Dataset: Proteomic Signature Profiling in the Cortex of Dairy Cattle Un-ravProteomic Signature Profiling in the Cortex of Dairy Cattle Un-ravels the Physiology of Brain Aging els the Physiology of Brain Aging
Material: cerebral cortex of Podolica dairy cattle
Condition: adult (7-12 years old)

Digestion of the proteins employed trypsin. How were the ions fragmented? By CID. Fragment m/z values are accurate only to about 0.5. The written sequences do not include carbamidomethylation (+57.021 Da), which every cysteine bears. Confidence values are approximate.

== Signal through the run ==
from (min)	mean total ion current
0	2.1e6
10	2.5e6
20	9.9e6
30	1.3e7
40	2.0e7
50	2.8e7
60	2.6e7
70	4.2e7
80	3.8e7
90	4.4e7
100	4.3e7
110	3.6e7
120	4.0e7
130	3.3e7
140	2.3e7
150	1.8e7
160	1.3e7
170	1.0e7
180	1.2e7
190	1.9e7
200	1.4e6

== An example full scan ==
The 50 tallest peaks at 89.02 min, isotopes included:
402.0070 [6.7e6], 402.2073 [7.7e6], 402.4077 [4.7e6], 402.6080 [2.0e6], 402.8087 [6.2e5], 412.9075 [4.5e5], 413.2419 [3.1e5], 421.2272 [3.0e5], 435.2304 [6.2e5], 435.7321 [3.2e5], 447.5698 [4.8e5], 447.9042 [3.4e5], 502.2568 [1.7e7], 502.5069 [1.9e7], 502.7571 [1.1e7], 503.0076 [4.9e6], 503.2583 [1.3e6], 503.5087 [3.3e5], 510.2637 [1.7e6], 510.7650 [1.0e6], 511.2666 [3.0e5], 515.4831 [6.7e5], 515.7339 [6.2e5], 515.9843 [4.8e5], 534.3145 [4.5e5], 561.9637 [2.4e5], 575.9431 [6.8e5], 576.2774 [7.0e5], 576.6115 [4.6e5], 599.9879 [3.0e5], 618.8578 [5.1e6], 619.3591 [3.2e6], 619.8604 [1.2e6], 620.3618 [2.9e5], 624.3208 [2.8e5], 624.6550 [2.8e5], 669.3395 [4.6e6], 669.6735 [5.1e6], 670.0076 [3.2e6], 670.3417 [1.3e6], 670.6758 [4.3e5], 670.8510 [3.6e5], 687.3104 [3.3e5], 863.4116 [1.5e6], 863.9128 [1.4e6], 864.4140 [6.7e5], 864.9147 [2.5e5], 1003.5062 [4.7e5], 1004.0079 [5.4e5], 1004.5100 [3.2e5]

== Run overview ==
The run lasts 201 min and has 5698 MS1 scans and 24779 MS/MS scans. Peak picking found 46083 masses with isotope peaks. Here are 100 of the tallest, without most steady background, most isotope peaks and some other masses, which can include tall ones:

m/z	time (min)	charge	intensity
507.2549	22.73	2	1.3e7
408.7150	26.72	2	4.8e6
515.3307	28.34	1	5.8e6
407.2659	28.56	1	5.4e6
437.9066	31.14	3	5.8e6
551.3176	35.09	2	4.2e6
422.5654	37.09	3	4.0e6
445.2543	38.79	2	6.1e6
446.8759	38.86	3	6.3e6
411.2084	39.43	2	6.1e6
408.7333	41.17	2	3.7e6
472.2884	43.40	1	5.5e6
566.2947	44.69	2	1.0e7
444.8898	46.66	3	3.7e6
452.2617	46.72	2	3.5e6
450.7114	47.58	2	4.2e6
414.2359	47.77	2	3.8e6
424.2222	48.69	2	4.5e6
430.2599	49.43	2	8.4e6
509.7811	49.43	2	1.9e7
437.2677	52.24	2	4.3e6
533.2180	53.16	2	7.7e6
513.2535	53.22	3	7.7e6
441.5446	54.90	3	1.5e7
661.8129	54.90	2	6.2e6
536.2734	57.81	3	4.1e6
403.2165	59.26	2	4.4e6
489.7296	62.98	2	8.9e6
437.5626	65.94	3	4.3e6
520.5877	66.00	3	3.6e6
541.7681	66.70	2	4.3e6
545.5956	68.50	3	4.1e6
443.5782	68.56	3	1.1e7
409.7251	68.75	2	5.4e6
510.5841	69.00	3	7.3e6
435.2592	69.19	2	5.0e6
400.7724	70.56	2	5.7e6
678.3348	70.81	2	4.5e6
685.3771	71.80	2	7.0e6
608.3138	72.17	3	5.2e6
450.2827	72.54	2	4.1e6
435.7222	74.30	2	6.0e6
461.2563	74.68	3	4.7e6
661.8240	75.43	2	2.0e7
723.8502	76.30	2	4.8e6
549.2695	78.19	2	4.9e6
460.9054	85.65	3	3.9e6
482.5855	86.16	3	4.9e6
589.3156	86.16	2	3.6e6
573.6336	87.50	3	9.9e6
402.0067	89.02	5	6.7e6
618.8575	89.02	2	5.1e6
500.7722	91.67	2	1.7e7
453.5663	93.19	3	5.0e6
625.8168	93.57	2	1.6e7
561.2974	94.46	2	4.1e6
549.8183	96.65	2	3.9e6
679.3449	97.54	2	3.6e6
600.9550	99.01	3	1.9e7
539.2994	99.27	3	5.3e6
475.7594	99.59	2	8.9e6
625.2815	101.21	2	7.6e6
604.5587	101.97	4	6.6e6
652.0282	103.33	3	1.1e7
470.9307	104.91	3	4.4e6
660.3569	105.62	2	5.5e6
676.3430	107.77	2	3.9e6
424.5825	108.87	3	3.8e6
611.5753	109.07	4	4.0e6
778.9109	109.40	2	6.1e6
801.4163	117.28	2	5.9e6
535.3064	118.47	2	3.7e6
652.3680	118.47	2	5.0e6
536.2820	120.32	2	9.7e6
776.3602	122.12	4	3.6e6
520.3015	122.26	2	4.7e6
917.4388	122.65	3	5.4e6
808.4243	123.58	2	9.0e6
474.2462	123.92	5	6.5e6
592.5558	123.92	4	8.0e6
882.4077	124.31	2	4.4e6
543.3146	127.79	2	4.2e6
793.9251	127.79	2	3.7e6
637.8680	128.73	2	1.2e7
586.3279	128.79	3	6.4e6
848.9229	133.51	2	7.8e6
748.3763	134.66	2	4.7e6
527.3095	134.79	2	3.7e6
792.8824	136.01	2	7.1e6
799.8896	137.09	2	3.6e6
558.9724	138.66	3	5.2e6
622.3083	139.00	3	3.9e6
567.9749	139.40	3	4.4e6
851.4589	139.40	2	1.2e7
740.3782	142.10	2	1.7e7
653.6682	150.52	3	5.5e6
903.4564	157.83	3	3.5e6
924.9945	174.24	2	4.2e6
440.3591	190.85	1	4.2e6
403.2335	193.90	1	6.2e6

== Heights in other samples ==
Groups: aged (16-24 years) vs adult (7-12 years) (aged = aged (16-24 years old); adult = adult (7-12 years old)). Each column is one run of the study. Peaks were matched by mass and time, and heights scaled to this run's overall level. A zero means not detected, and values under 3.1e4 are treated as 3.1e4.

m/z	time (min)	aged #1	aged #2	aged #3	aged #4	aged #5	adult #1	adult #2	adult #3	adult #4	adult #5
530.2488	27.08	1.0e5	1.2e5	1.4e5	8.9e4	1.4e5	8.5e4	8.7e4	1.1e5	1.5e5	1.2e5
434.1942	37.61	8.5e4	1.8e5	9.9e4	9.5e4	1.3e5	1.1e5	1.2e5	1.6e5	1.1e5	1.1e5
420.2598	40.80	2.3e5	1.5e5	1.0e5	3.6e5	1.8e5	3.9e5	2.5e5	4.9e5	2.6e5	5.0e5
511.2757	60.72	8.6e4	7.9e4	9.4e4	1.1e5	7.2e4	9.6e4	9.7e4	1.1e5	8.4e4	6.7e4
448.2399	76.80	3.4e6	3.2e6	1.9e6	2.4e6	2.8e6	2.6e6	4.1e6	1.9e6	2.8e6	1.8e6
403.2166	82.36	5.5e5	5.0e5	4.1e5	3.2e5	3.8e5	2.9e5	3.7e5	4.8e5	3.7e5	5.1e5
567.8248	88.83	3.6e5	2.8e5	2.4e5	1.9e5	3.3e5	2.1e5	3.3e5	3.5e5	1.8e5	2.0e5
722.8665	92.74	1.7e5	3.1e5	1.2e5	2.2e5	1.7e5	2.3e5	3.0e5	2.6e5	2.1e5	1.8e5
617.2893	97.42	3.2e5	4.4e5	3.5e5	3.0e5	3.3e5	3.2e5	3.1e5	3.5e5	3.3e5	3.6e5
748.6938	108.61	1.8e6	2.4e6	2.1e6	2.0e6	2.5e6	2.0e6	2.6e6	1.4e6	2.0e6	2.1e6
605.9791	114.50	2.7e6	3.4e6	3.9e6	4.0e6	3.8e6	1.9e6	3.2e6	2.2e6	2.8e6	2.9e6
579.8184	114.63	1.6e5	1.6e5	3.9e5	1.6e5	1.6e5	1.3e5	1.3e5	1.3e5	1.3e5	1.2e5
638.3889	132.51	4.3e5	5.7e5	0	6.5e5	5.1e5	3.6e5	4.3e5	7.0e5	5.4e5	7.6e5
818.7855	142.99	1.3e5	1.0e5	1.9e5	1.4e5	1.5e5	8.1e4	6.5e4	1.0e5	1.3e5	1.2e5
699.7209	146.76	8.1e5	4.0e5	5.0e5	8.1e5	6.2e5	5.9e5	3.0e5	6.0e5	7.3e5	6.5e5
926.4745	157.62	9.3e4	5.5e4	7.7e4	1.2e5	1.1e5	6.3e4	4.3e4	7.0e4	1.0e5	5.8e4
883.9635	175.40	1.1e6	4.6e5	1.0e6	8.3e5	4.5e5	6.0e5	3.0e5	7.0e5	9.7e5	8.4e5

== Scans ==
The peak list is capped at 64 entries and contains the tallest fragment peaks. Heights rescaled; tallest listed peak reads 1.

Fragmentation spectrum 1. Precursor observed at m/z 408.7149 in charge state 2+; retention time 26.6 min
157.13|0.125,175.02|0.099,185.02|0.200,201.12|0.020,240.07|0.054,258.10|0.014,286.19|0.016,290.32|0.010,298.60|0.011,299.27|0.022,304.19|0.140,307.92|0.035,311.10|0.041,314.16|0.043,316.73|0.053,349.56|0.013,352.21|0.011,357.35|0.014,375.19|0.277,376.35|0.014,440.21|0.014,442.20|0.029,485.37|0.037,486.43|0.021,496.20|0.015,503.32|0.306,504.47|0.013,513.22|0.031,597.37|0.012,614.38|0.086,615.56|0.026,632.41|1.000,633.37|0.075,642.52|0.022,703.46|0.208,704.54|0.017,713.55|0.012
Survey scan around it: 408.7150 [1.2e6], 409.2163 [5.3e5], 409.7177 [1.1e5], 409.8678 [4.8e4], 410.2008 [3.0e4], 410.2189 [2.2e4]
What each peak is: y1 +R (175.02) | y2 +E (304.19) | y3 +A (375.19) | y4 +Q (503.32) | y5 +E (632.41) | y5²⁺ (316.73) | y6 +A (703.46) | b2 +LA (185.02) | b3 +E (314.16) | b4 +Q (442.20) | b5 +A (513.22) | b6 +E (642.52) | a2 or y1-H2O (157.13) | y5-H2O or a6 (614.38) | y3 isotope (376.35) | y4 isotope (504.47) | y5 isotope (633.37) | y6 isotope (704.54)
Assignment: LAEQAER, 0.99
Source protein: 14-3-3 protein zeta/delta (YWHAZ, P63103) (or a close relative)

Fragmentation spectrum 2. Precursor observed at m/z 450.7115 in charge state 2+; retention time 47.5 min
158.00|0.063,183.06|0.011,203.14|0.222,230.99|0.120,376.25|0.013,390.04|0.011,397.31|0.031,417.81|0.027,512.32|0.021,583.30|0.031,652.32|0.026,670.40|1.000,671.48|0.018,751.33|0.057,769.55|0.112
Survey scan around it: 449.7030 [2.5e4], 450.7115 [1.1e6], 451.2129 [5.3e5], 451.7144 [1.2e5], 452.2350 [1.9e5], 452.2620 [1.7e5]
What each peak is: y3 +SYK (397.31) | y4 +D (512.32) | y5 +A (583.30) | y6 +S (670.40) | y7 +V (769.55) | y6-H2O (652.32) | y7-H2O (751.33) | a2 (203.14) | y6 isotope (671.48)
Assignment: MVSADSYK, 0.99
Source protein: 2',3'-cyclic-nucleotide 3'-phosphodiesterase (CNP, P06623)

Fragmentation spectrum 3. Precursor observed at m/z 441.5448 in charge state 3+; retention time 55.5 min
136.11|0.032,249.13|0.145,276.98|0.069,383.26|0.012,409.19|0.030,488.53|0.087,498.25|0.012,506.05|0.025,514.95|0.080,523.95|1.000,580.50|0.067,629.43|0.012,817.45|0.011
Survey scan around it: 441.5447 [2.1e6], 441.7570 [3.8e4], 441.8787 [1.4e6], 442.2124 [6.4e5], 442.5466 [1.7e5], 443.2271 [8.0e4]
What each peak is: y3 +HAR (383.26) | y4 +D (498.25) | y5 +M (629.43) | y7 +ST (817.45) | y7²⁺ (409.19) | y9²⁺ +SA (488.53) | y10²⁺ +A (523.95) | y11²⁺ +L (580.50) | b2 +YL (276.98) | b5 +ASA (506.05) | y10-H2O²⁺ (514.95) | a2 (249.13)
Assignment: YLASASTMDHAR, 0.99
Source protein: Myelin basic protein (MBP, P02687)

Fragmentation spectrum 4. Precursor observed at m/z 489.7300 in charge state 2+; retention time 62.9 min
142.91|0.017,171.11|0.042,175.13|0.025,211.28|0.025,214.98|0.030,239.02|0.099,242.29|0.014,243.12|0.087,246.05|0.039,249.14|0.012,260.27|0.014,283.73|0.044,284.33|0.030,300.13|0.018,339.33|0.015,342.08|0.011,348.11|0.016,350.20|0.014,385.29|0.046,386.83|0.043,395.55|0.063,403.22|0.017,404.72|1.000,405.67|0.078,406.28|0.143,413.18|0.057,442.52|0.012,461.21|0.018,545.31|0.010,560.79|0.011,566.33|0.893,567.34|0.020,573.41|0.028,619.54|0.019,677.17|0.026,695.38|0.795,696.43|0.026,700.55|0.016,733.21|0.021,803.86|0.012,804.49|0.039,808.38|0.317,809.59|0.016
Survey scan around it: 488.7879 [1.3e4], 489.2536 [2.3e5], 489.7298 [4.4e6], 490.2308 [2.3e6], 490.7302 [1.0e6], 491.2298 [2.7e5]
What each peak is: y1 +R (175.13) | y2 +A (246.05) | y3 +C (406.28) | y4 +C (566.33) | y4²⁺ (283.73) | y5 +E (695.38) | y6 +L (808.38) | y6²⁺ (404.72) | b2 +GL (171.11) | b3 +L (284.33) | b4 +E (413.18) | b5 +C (573.41) | b6 +C (733.21) | b7 +A (804.49) | y5-H2O (677.17) | a4 (385.29) | y4 isotope (567.34) | y5 isotope (696.43)
Assignment: GLLECCAR, 0.99
Source protein: Myelin proteolipid protein (PLP1, P04116)

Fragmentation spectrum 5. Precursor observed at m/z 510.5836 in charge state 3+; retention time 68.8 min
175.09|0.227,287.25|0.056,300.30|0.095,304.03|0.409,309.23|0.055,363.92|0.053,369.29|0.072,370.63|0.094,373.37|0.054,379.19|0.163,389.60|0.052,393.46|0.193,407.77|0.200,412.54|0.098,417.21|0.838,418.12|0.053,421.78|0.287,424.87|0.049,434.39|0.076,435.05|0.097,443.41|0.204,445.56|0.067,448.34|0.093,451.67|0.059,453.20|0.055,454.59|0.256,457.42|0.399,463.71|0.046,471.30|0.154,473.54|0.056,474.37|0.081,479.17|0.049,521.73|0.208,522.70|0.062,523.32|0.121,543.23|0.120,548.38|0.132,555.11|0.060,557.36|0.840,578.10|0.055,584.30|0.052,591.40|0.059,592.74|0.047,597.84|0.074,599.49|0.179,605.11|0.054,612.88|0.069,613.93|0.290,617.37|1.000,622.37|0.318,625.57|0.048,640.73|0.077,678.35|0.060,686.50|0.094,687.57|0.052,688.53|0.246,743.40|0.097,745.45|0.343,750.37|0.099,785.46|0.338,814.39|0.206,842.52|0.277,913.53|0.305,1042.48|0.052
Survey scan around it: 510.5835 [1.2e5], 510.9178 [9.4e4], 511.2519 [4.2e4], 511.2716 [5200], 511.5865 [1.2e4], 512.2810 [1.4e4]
What each peak is: y1 +R (175.09) | y2 +E (304.03) | y3 +L (417.21) | y5 +EA (617.37) | y5²⁺ (309.23) | y6 +A (688.53) | y7 +G (745.45) | y7²⁺ (373.37) | y10²⁺ +AEY (555.11) | b7 (622.37) | b8 +Y (785.46) | b8²⁺ (393.46) | b9 +G (842.52) | b9²⁺ (421.78) | b10 +A (913.53) | b10²⁺ (457.42) | b11 +E (1042.48) | b11²⁺ (521.73) | b12²⁺ +A (557.36) | b13²⁺ +L (613.93) | y2-NH3 (287.25) | y4-NH3 (471.30) | y5-H2O (599.49) | b10-H2O²⁺ (448.34) | b12-H2O²⁺ (548.38) | y3 isotope (418.12)
Assignment: VGGHAAEYGAEALER, 0.99
Source protein: Hemoglobin subunit alpha (HBA, P01966) (or a close relative)

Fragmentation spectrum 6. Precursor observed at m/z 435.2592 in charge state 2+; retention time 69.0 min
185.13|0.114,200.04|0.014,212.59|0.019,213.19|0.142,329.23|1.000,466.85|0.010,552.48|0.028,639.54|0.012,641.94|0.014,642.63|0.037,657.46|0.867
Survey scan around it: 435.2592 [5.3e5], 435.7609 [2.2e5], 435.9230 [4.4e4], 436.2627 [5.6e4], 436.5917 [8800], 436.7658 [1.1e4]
What each peak is: y6 (657.46) | y6²⁺ (329.23) | b2 +VI (213.19) | b5 +PEL (552.48) | a2 (185.13)
Assignment: VIPELNGK, 0.90
Source protein: Glyceraldehyde-3-phosphate dehydrogenase (GAPDH, P10096)

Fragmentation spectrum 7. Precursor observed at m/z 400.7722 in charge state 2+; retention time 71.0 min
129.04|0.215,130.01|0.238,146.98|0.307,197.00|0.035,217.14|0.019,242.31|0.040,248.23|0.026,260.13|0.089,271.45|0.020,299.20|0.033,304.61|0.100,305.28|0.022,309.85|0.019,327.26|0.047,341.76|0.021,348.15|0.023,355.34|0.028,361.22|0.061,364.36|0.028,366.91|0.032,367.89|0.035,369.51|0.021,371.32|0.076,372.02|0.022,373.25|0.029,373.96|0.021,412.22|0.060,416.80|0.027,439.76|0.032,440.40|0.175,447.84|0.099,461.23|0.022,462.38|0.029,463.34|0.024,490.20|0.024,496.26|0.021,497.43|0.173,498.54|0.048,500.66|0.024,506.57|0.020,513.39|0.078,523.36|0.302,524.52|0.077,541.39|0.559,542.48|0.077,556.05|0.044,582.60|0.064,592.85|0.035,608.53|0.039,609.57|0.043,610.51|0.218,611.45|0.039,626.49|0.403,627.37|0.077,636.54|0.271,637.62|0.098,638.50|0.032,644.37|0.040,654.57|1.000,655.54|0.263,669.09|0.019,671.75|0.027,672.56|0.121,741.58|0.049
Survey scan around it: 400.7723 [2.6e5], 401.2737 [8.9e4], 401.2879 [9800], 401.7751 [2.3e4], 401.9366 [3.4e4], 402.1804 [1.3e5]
What each peak is: y1 +K (146.98) | y2 +L (260.13) | y3 +T (361.22) | y6 +GIL (644.37) | b3 +RGI (327.26) | b4 +L (440.40) | b5 +T (541.39) | b6 +L (654.57) | y1-NH3 (130.01) | b5-H2O (523.36) | b6-H2O (636.54) | a3 (299.20) | a1 or y1-H2O (129.04) | b5-H2O isotope (524.52) | b5 isotope (542.48) | b6-H2O isotope (637.62) | b6 isotope (655.54)
Assignment: RGILTLK, 0.98
Source protein: Actin, cytoplasmic 2 (ACTG1, P63258) (or a close relative)

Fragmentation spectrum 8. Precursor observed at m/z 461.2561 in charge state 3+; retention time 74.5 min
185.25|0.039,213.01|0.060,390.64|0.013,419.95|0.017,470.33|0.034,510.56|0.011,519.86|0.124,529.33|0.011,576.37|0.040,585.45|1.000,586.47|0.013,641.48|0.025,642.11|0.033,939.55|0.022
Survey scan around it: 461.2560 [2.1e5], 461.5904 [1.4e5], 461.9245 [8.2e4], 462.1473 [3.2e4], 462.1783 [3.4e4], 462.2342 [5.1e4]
What each peak is: y5 (529.33) | y9 (939.55) | y9²⁺ (470.33) | y10²⁺ +V (519.86) | y11²⁺ +M (585.45) | y12²⁺ +I (642.11) | b2 +VI (213.01) | y11-H2O²⁺ (576.37) | a2 (185.25)
Assignment: VIMVTGDHPITAK, 0.99
Source protein: Sodium/potassium-transporting ATPase subunit alpha-2 (ATP1A2, A2VDL6) (or a close relative)

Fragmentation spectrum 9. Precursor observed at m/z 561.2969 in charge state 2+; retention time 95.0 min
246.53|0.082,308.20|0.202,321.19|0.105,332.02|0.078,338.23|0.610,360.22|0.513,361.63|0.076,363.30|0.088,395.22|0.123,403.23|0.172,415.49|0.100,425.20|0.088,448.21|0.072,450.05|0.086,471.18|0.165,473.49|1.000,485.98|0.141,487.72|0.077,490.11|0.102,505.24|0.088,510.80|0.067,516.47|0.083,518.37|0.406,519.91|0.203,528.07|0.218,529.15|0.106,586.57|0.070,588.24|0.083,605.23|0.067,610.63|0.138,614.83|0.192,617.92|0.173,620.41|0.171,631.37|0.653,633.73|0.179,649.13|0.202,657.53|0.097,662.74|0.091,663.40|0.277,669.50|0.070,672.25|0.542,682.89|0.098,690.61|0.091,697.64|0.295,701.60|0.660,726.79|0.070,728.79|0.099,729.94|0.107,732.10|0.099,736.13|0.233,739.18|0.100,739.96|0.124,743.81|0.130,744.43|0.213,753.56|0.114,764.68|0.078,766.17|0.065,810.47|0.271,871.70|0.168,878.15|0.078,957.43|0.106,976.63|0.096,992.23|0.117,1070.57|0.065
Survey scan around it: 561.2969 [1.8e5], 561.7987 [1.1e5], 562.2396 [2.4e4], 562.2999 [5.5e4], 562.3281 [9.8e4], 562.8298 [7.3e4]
What each peak is: y3 +NVK (360.22) | y4 +L (473.49) | y5 +L (586.57) | y6 +D (701.60) | y7²⁺ +Q (415.49) | b3-H2O (403.23) | b4-H2O (518.37) | b5-H2O (631.37) | b6-H2O (744.43)
Assignment: EYQDLLNVK, 0.99
Source protein: Neurofilament medium polypeptide (NEFM, O77788) (or a close relative)

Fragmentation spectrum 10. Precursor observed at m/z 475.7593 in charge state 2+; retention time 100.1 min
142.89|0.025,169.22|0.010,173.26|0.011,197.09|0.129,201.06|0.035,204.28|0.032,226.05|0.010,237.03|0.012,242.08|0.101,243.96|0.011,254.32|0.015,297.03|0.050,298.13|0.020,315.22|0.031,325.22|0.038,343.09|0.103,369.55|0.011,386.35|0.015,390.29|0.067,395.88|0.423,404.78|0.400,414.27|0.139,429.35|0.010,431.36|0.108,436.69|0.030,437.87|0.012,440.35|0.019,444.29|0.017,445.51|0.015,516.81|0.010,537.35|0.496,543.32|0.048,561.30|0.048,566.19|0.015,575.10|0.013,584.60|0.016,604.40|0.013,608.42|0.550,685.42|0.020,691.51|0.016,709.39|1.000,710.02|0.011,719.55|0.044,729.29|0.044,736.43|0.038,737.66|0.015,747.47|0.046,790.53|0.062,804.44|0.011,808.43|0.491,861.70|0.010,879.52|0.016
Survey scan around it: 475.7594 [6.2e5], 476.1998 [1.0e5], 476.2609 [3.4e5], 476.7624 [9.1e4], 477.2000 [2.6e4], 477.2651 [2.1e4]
What each peak is: y2 +GK (204.28) | y3 +W (390.29) | y4 +F (537.35) | y5 +A (608.42) | y6 +T (709.39) | y7 +V (808.43) | y7²⁺ (404.78) | b3 +AAV (242.08) | b4 +T (343.09) | b5 +A (414.27) | b6 +F (561.30) | b7 +W (747.47) | y7-H2O (790.53) | y7-H2O²⁺ (395.88) | y8-H2O²⁺ (431.36) | b4-H2O (325.22) | b6-H2O (543.32) | b7-H2O (729.29) | a4 (315.22)
Assignment: AAVTAFWGK, 0.99
Source protein: Hemoglobin subunit beta (HBB, P02070) (or a close relative)

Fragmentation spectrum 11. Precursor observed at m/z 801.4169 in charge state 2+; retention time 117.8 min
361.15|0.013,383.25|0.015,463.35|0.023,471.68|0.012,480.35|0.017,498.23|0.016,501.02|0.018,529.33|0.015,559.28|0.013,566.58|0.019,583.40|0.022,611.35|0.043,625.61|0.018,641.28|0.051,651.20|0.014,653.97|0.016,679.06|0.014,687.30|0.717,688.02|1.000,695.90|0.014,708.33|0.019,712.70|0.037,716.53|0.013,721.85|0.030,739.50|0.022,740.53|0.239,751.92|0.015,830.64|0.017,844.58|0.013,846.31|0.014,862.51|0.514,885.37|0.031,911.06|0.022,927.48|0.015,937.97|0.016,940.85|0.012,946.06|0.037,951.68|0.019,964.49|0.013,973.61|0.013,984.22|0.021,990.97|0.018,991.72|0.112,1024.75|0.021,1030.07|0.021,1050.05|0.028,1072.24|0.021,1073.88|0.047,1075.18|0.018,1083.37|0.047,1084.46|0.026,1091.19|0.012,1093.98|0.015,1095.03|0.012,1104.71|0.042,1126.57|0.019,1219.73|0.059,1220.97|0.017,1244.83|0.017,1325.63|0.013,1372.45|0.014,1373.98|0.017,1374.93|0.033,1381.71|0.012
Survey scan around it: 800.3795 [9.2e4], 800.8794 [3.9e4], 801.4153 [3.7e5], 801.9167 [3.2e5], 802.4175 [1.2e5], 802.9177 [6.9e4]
What each peak is: y8 (862.51) | y9 +E (991.72) | y10 +L (1104.71) | y11 +D (1219.73) | b6 (611.35) | b7 +E (740.53) | a6 (583.40)
Assignment: AVLVDLEPGTMDSVR, 0.99
Source protein: Tubulin beta-4B chain (TUBB4B, Q3MHM5) (or a close relative)

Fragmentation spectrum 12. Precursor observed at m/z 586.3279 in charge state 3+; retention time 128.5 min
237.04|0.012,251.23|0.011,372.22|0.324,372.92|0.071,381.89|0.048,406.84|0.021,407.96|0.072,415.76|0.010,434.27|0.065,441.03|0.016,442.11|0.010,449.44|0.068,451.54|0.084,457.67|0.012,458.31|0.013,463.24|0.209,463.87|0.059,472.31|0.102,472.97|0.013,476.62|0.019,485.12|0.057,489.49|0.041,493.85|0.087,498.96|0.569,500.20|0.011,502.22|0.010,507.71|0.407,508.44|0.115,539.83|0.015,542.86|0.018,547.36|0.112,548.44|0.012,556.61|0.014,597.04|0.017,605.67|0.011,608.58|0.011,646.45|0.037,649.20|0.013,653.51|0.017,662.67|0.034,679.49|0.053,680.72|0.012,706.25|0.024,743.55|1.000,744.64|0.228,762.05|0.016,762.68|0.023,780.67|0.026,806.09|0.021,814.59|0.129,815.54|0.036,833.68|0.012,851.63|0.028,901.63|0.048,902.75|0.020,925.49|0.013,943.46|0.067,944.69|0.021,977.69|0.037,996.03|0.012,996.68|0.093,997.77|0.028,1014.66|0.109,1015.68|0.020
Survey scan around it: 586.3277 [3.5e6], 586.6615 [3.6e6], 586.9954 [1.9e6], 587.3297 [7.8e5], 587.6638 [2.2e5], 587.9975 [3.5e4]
What each peak is: y4 (434.27) | y5 +I (547.36) | y6 +V (646.45) | y7 +P (743.55) | y7²⁺ (372.22) | y8 +A (814.59) | y8²⁺ (407.96) | y9 +Y (977.69) | y9²⁺ (489.49) | b6 (679.49) | b7 +T (780.67) | b8 +Y (943.46) | b8²⁺ (472.31) | b9 +A (1014.66) | b9²⁺ (507.71) | b12²⁺ +PVI (662.67) | b13²⁺ +S (706.25) | b15²⁺ +AE (806.09) | b8-H2O²⁺ (463.24) | b9-H2O (996.68) | b9-H2O²⁺ (498.96) | y5 isotope (548.44) | y7 isotope (744.64) | y8 isotope (815.54) | b9-H2O isotope (997.77) | b9 isotope (1015.68)
Assignment: IHFPLATYAPVISAEK, 0.99
Source protein: Tubulin alpha-1B chain (P81947) (or a close relative)

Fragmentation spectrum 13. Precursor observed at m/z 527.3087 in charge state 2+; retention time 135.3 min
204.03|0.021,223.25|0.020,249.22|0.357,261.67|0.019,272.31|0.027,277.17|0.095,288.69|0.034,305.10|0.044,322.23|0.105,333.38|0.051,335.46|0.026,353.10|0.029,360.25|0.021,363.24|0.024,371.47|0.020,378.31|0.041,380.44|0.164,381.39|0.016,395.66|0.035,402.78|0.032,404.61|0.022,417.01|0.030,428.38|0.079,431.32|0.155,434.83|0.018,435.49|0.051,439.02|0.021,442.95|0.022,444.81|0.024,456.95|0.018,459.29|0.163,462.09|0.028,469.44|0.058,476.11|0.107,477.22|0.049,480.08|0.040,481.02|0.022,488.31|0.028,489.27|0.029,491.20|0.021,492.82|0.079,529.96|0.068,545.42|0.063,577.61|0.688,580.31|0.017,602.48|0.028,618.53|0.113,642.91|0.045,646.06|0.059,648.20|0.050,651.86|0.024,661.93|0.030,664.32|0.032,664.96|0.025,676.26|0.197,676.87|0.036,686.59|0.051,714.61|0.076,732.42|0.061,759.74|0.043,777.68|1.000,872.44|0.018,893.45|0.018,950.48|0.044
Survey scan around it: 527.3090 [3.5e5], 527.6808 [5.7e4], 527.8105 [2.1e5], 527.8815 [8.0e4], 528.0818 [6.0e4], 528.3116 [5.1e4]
What each peak is: y2 +FR (322.23) | y3 +I (435.49) | y5 +AA (577.61) | y6 +V (676.26) | y7 +T (777.68) | b2 +YL (277.17) | b3 +T (378.31) | b7 (732.42) | y4-NH3 (489.27) | y7-H2O²⁺ (380.44) | b3-H2O (360.25) | b4-H2O (459.29) | a2 (249.22)
Assignment: YLTVAAIFR, 0.99
Source protein: Tubulin beta-2B chain (TUBB2B, Q6B856)

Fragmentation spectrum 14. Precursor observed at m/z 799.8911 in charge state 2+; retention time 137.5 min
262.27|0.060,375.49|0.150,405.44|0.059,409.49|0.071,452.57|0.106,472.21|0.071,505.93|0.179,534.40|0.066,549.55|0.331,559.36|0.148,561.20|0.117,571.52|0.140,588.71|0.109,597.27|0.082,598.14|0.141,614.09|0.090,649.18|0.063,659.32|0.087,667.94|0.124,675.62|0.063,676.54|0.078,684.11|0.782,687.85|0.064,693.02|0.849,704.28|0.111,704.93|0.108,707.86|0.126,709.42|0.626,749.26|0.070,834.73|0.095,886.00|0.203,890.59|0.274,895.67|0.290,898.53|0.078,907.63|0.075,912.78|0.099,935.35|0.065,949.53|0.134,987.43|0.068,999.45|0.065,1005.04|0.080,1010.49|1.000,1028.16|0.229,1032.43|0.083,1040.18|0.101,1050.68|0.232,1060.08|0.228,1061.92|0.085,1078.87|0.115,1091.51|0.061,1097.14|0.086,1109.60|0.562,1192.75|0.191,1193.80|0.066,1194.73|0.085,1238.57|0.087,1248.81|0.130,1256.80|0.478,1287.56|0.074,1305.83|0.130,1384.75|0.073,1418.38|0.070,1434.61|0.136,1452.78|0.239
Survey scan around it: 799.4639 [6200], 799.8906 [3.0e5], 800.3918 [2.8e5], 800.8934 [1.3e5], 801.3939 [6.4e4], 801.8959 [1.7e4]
What each peak is: y4 (452.57) | y5 +P (549.55) | y6 +C (709.42) | y7 +W (895.67) | y8 +D (1010.49) | y8²⁺ (505.93) | y9 +V (1109.60) | y10 +F (1256.80) | y11 +Q (1384.75) | y11²⁺ (693.02) | b7 (890.59) | b8 +C (1050.68) | b10 +PT (1248.81) | b11 +G (1305.83) | b12 +F (1452.78) | y9-H2O (1091.51) | y11-H2O²⁺ (684.11) | b5-H2O (571.52) | a6 (676.54)
Assignment: TIQFVDWCPTGFK, 0.99
Source protein: Tubulin alpha-1D chain (TUBA1D, Q2HJ86) (or a close relative)

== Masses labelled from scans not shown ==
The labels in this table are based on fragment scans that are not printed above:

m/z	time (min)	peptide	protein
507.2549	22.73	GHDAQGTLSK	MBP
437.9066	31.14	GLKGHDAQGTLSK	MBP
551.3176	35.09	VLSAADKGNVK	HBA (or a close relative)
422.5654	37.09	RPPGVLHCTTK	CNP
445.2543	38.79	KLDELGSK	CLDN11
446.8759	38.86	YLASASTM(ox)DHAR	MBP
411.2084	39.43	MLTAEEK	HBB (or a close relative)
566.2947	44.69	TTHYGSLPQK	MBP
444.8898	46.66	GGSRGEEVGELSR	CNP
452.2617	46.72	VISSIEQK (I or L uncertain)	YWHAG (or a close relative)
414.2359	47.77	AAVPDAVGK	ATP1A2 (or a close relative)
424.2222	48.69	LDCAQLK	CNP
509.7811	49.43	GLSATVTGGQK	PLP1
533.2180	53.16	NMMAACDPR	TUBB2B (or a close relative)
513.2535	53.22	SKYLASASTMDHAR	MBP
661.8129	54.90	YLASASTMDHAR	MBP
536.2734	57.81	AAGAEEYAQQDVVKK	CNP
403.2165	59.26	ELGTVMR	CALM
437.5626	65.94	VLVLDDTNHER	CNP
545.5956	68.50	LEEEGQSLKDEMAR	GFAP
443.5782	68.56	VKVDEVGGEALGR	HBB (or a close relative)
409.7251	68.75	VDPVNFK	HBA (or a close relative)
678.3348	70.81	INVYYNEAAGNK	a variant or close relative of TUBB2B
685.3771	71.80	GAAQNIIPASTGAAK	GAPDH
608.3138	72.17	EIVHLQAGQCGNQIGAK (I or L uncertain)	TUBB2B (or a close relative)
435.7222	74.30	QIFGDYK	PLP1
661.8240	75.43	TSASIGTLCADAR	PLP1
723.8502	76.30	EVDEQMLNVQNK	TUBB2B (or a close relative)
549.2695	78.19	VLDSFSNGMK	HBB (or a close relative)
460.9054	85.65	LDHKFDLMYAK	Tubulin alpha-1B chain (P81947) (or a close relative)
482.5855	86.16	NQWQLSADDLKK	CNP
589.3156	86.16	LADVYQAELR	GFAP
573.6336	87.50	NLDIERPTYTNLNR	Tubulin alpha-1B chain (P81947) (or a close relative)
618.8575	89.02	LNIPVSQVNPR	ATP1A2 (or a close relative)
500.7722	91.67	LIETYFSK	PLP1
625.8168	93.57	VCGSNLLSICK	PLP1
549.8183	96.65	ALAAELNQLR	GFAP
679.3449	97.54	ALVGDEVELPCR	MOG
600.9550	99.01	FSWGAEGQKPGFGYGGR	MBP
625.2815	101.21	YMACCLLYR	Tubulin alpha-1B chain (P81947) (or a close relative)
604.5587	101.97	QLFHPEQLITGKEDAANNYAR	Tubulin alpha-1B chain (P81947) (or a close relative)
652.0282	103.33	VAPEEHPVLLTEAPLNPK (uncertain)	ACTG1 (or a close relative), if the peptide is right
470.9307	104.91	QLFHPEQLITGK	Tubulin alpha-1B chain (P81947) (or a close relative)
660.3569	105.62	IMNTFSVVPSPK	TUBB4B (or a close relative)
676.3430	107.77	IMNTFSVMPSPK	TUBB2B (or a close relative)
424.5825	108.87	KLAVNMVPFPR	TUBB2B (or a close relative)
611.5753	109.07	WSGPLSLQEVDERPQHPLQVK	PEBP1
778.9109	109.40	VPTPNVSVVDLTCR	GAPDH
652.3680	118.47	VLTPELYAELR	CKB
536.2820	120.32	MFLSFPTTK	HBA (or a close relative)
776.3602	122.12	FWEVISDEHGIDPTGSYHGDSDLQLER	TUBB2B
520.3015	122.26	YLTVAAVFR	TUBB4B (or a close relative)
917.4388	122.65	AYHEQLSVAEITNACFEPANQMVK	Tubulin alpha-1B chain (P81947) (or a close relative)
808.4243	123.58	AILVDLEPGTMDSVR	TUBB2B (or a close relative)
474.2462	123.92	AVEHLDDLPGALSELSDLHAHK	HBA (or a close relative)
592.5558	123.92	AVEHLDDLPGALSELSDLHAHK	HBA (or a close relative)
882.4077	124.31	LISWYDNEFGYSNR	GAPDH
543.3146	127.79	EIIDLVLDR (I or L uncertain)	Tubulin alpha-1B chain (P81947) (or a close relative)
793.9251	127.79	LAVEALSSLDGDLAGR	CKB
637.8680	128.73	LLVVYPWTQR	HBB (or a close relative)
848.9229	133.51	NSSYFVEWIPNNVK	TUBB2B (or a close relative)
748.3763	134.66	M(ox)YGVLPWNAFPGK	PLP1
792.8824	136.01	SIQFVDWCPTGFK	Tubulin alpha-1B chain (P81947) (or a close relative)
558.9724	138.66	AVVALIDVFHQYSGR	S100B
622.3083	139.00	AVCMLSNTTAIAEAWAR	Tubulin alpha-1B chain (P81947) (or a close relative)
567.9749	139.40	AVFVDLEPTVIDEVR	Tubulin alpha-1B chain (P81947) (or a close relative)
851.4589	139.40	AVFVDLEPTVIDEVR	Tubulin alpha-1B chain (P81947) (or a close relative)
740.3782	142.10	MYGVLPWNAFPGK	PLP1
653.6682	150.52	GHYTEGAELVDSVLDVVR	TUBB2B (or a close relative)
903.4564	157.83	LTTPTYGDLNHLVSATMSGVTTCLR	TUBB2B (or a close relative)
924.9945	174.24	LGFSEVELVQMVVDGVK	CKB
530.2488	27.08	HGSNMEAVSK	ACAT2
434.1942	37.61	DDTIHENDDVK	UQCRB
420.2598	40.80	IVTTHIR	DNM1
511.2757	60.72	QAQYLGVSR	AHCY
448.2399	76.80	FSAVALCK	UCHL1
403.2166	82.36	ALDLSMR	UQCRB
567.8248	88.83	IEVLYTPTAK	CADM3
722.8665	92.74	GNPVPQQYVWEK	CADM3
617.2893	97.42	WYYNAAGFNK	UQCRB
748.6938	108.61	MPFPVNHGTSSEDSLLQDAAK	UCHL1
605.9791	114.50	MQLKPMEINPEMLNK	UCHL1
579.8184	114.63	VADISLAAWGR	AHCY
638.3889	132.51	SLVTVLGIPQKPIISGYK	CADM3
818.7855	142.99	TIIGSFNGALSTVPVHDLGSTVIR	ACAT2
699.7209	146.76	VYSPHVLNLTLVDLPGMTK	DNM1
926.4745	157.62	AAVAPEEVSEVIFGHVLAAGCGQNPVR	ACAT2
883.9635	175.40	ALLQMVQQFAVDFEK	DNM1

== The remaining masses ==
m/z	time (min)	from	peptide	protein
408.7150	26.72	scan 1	LAEQAER	YWHAZ (or a close relative)
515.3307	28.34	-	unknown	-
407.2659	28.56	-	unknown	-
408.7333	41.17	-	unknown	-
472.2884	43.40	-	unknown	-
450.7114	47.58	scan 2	MVSADSYK	CNP
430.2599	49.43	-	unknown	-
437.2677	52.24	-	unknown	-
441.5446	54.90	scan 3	YLASASTMDHAR	MBP
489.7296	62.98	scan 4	GLLECCAR	PLP1
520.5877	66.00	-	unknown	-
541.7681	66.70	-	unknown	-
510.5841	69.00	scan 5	VGGHAAEYGAEALER	HBA (or a close relative)
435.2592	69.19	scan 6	VIPELNGK	GAPDH
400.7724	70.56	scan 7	RGILTLK	ACTG1 (or a close relative)
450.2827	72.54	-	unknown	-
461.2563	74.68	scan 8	VIMVTGDHPITAK	ATP1A2 (or a close relative)
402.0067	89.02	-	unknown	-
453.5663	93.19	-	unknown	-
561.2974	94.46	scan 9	EYQDLLNVK	NEFM (or a close relative)
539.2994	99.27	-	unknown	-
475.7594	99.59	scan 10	AAVTAFWGK	HBB (or a close relative)
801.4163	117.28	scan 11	AVLVDLEPGTMDSVR	TUBB4B (or a close relative)
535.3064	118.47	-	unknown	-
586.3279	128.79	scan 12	IHFPLATYAPVISAEK	Tubulin alpha-1B chain (P81947) (or a close relative)
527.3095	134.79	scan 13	YLTVAAIFR	TUBB2B
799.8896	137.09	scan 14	TIQFVDWCPTGFK	TUBA1D (or a close relative)
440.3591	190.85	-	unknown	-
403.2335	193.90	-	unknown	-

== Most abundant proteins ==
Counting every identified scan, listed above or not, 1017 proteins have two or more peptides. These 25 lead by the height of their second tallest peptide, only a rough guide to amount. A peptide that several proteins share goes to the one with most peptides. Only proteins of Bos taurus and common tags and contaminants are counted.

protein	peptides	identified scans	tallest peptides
Trypsin (P00761, Sus scrofa), a common contaminant	4	19	4.8e7 2.9e7 1.9e6
Myelin proteolipid protein (PLP1, P04116)	12	72	2.0e7 1.9e7 1.7e7
Myelin basic protein (MBP, P02687)	31	188	1.9e7 1.8e7 1.7e7
Actin, cytoplasmic 2 (ACTG1, P63258)	30	115	1.5e7 1.1e7 9.8e6
Hemoglobin subunit beta (HBB, P02070)	19	71	1.2e7 1.1e7 8.9e6
Tubulin alpha-1B chain (P81947) (or a close relative)	34	129	1.2e7 9.9e6 9.7e6
Hemoglobin subunit alpha (HBA, P01966)	13	44	9.7e6 9.1e6 8.0e6
Tubulin beta-2B chain (TUBB2B, Q6B856)	40	182	1.1e7 9.0e6 7.8e6
Glyceraldehyde-3-phosphate dehydrogenase (GAPDH, P10096)	27	82	7.0e6 6.1e6 5.0e6
Tubulin beta-4B chain (TUBB4B, Q3MHM5)	11	32	5.9e6 5.5e6 4.7e6
2',3'-cyclic-nucleotide 3'-phosphodiesterase (CNP, P06623)	49	116	9.3e6 4.9e6 4.5e6
14-3-3 protein zeta/delta (YWHAZ, P63103)	31	55	7.3e6 4.8e6 2.3e6
Sodium/potassium-transporting ATPase subunit alpha-2 (ATP1A2, A2VDL6)	52	81	5.1e6 4.7e6 3.8e6
Creatine kinase B-type (CKB, Q5EA61)	27	63	5.0e6 4.2e6 3.7e6
Phosphatidylethanolamine-binding protein 1 (PEBP1, P13696)	20	32	4.1e6 4.0e6 2.9e6
Glial fibrillary acidic protein (GFAP, Q28115)	53	98	4.1e6 3.9e6 3.6e6
Dihydropyrimidinase-related protein 2 (DPYSL2, O02675)	41	94	4.4e6 3.9e6 3.6e6
Neurofilament medium polypeptide (NEFM, O77788)	61	98	4.1e6 3.2e6 2.1e6
Calmodulin (CALM, P62157)	11	21	4.4e6 3.2e6 2.8e6
Histone H4 (P62803)	11	18	3.1e6 3.0e6 2.4e6
calcium/calmodulin-dependent protein kinase (CAMK2A, Q08E45)	29	56	3.4e6 2.9e6 2.1e6
L-lactate dehydrogenase B chain (LDHB, Q5E9B1)	22	32	3.1e6 2.8e6 2.3e6
Guanine nucleotide-binding protein G(o) subunit alpha (GNAO1, P08239)	26	51	4.8e6 2.6e6 2.4e6
Ubiquitin carboxyl-terminal hydrolase isozyme L1 (UCHL1, P23356)	16	42	2.8e6 2.6e6 2.4e6
Peptidyl-prolyl cis-trans isomerase A (PPIA, P62935)	14	21	2.7e6 2.6e6 1.9e6

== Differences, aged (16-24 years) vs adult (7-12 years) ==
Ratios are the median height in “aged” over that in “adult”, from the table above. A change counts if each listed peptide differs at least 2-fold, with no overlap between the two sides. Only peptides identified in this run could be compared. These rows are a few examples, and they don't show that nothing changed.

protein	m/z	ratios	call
Acetyl-CoA acetyltransferase 2 (ACAT2, Q17QI3)	530.2488, 818.7855, 926.4745	1.1, 1.4, 1.48	no clear change
Ubiquitin carboxyl-terminal hydrolase isozyme L1 (UCHL1, P23356)	448.2399, 748.6938, 605.9791	1.1, 1.1, 1.4	no clear change
Adenosylhomocysteinase (AHCY, Q3MHL4)	579.8184, 511.2757	1.2, 0.9	no clear change
Dynamin-1 (DNM1, Q08DF4)	883.9635, 699.7209, 420.2598	1.2, 1, 0.46	no clear change
Cytochrome b-c1 complex subunit 7 (UQCRB, P00129)	617.2893, 403.2166, 434.1942	1, 1.1, 0.9	no clear change
Cell adhesion molecule 3 (CADM3, A0A3Q1M7P7)	638.3889, 722.8665, 567.8248	0.94, 0.74, 1.3	no clear change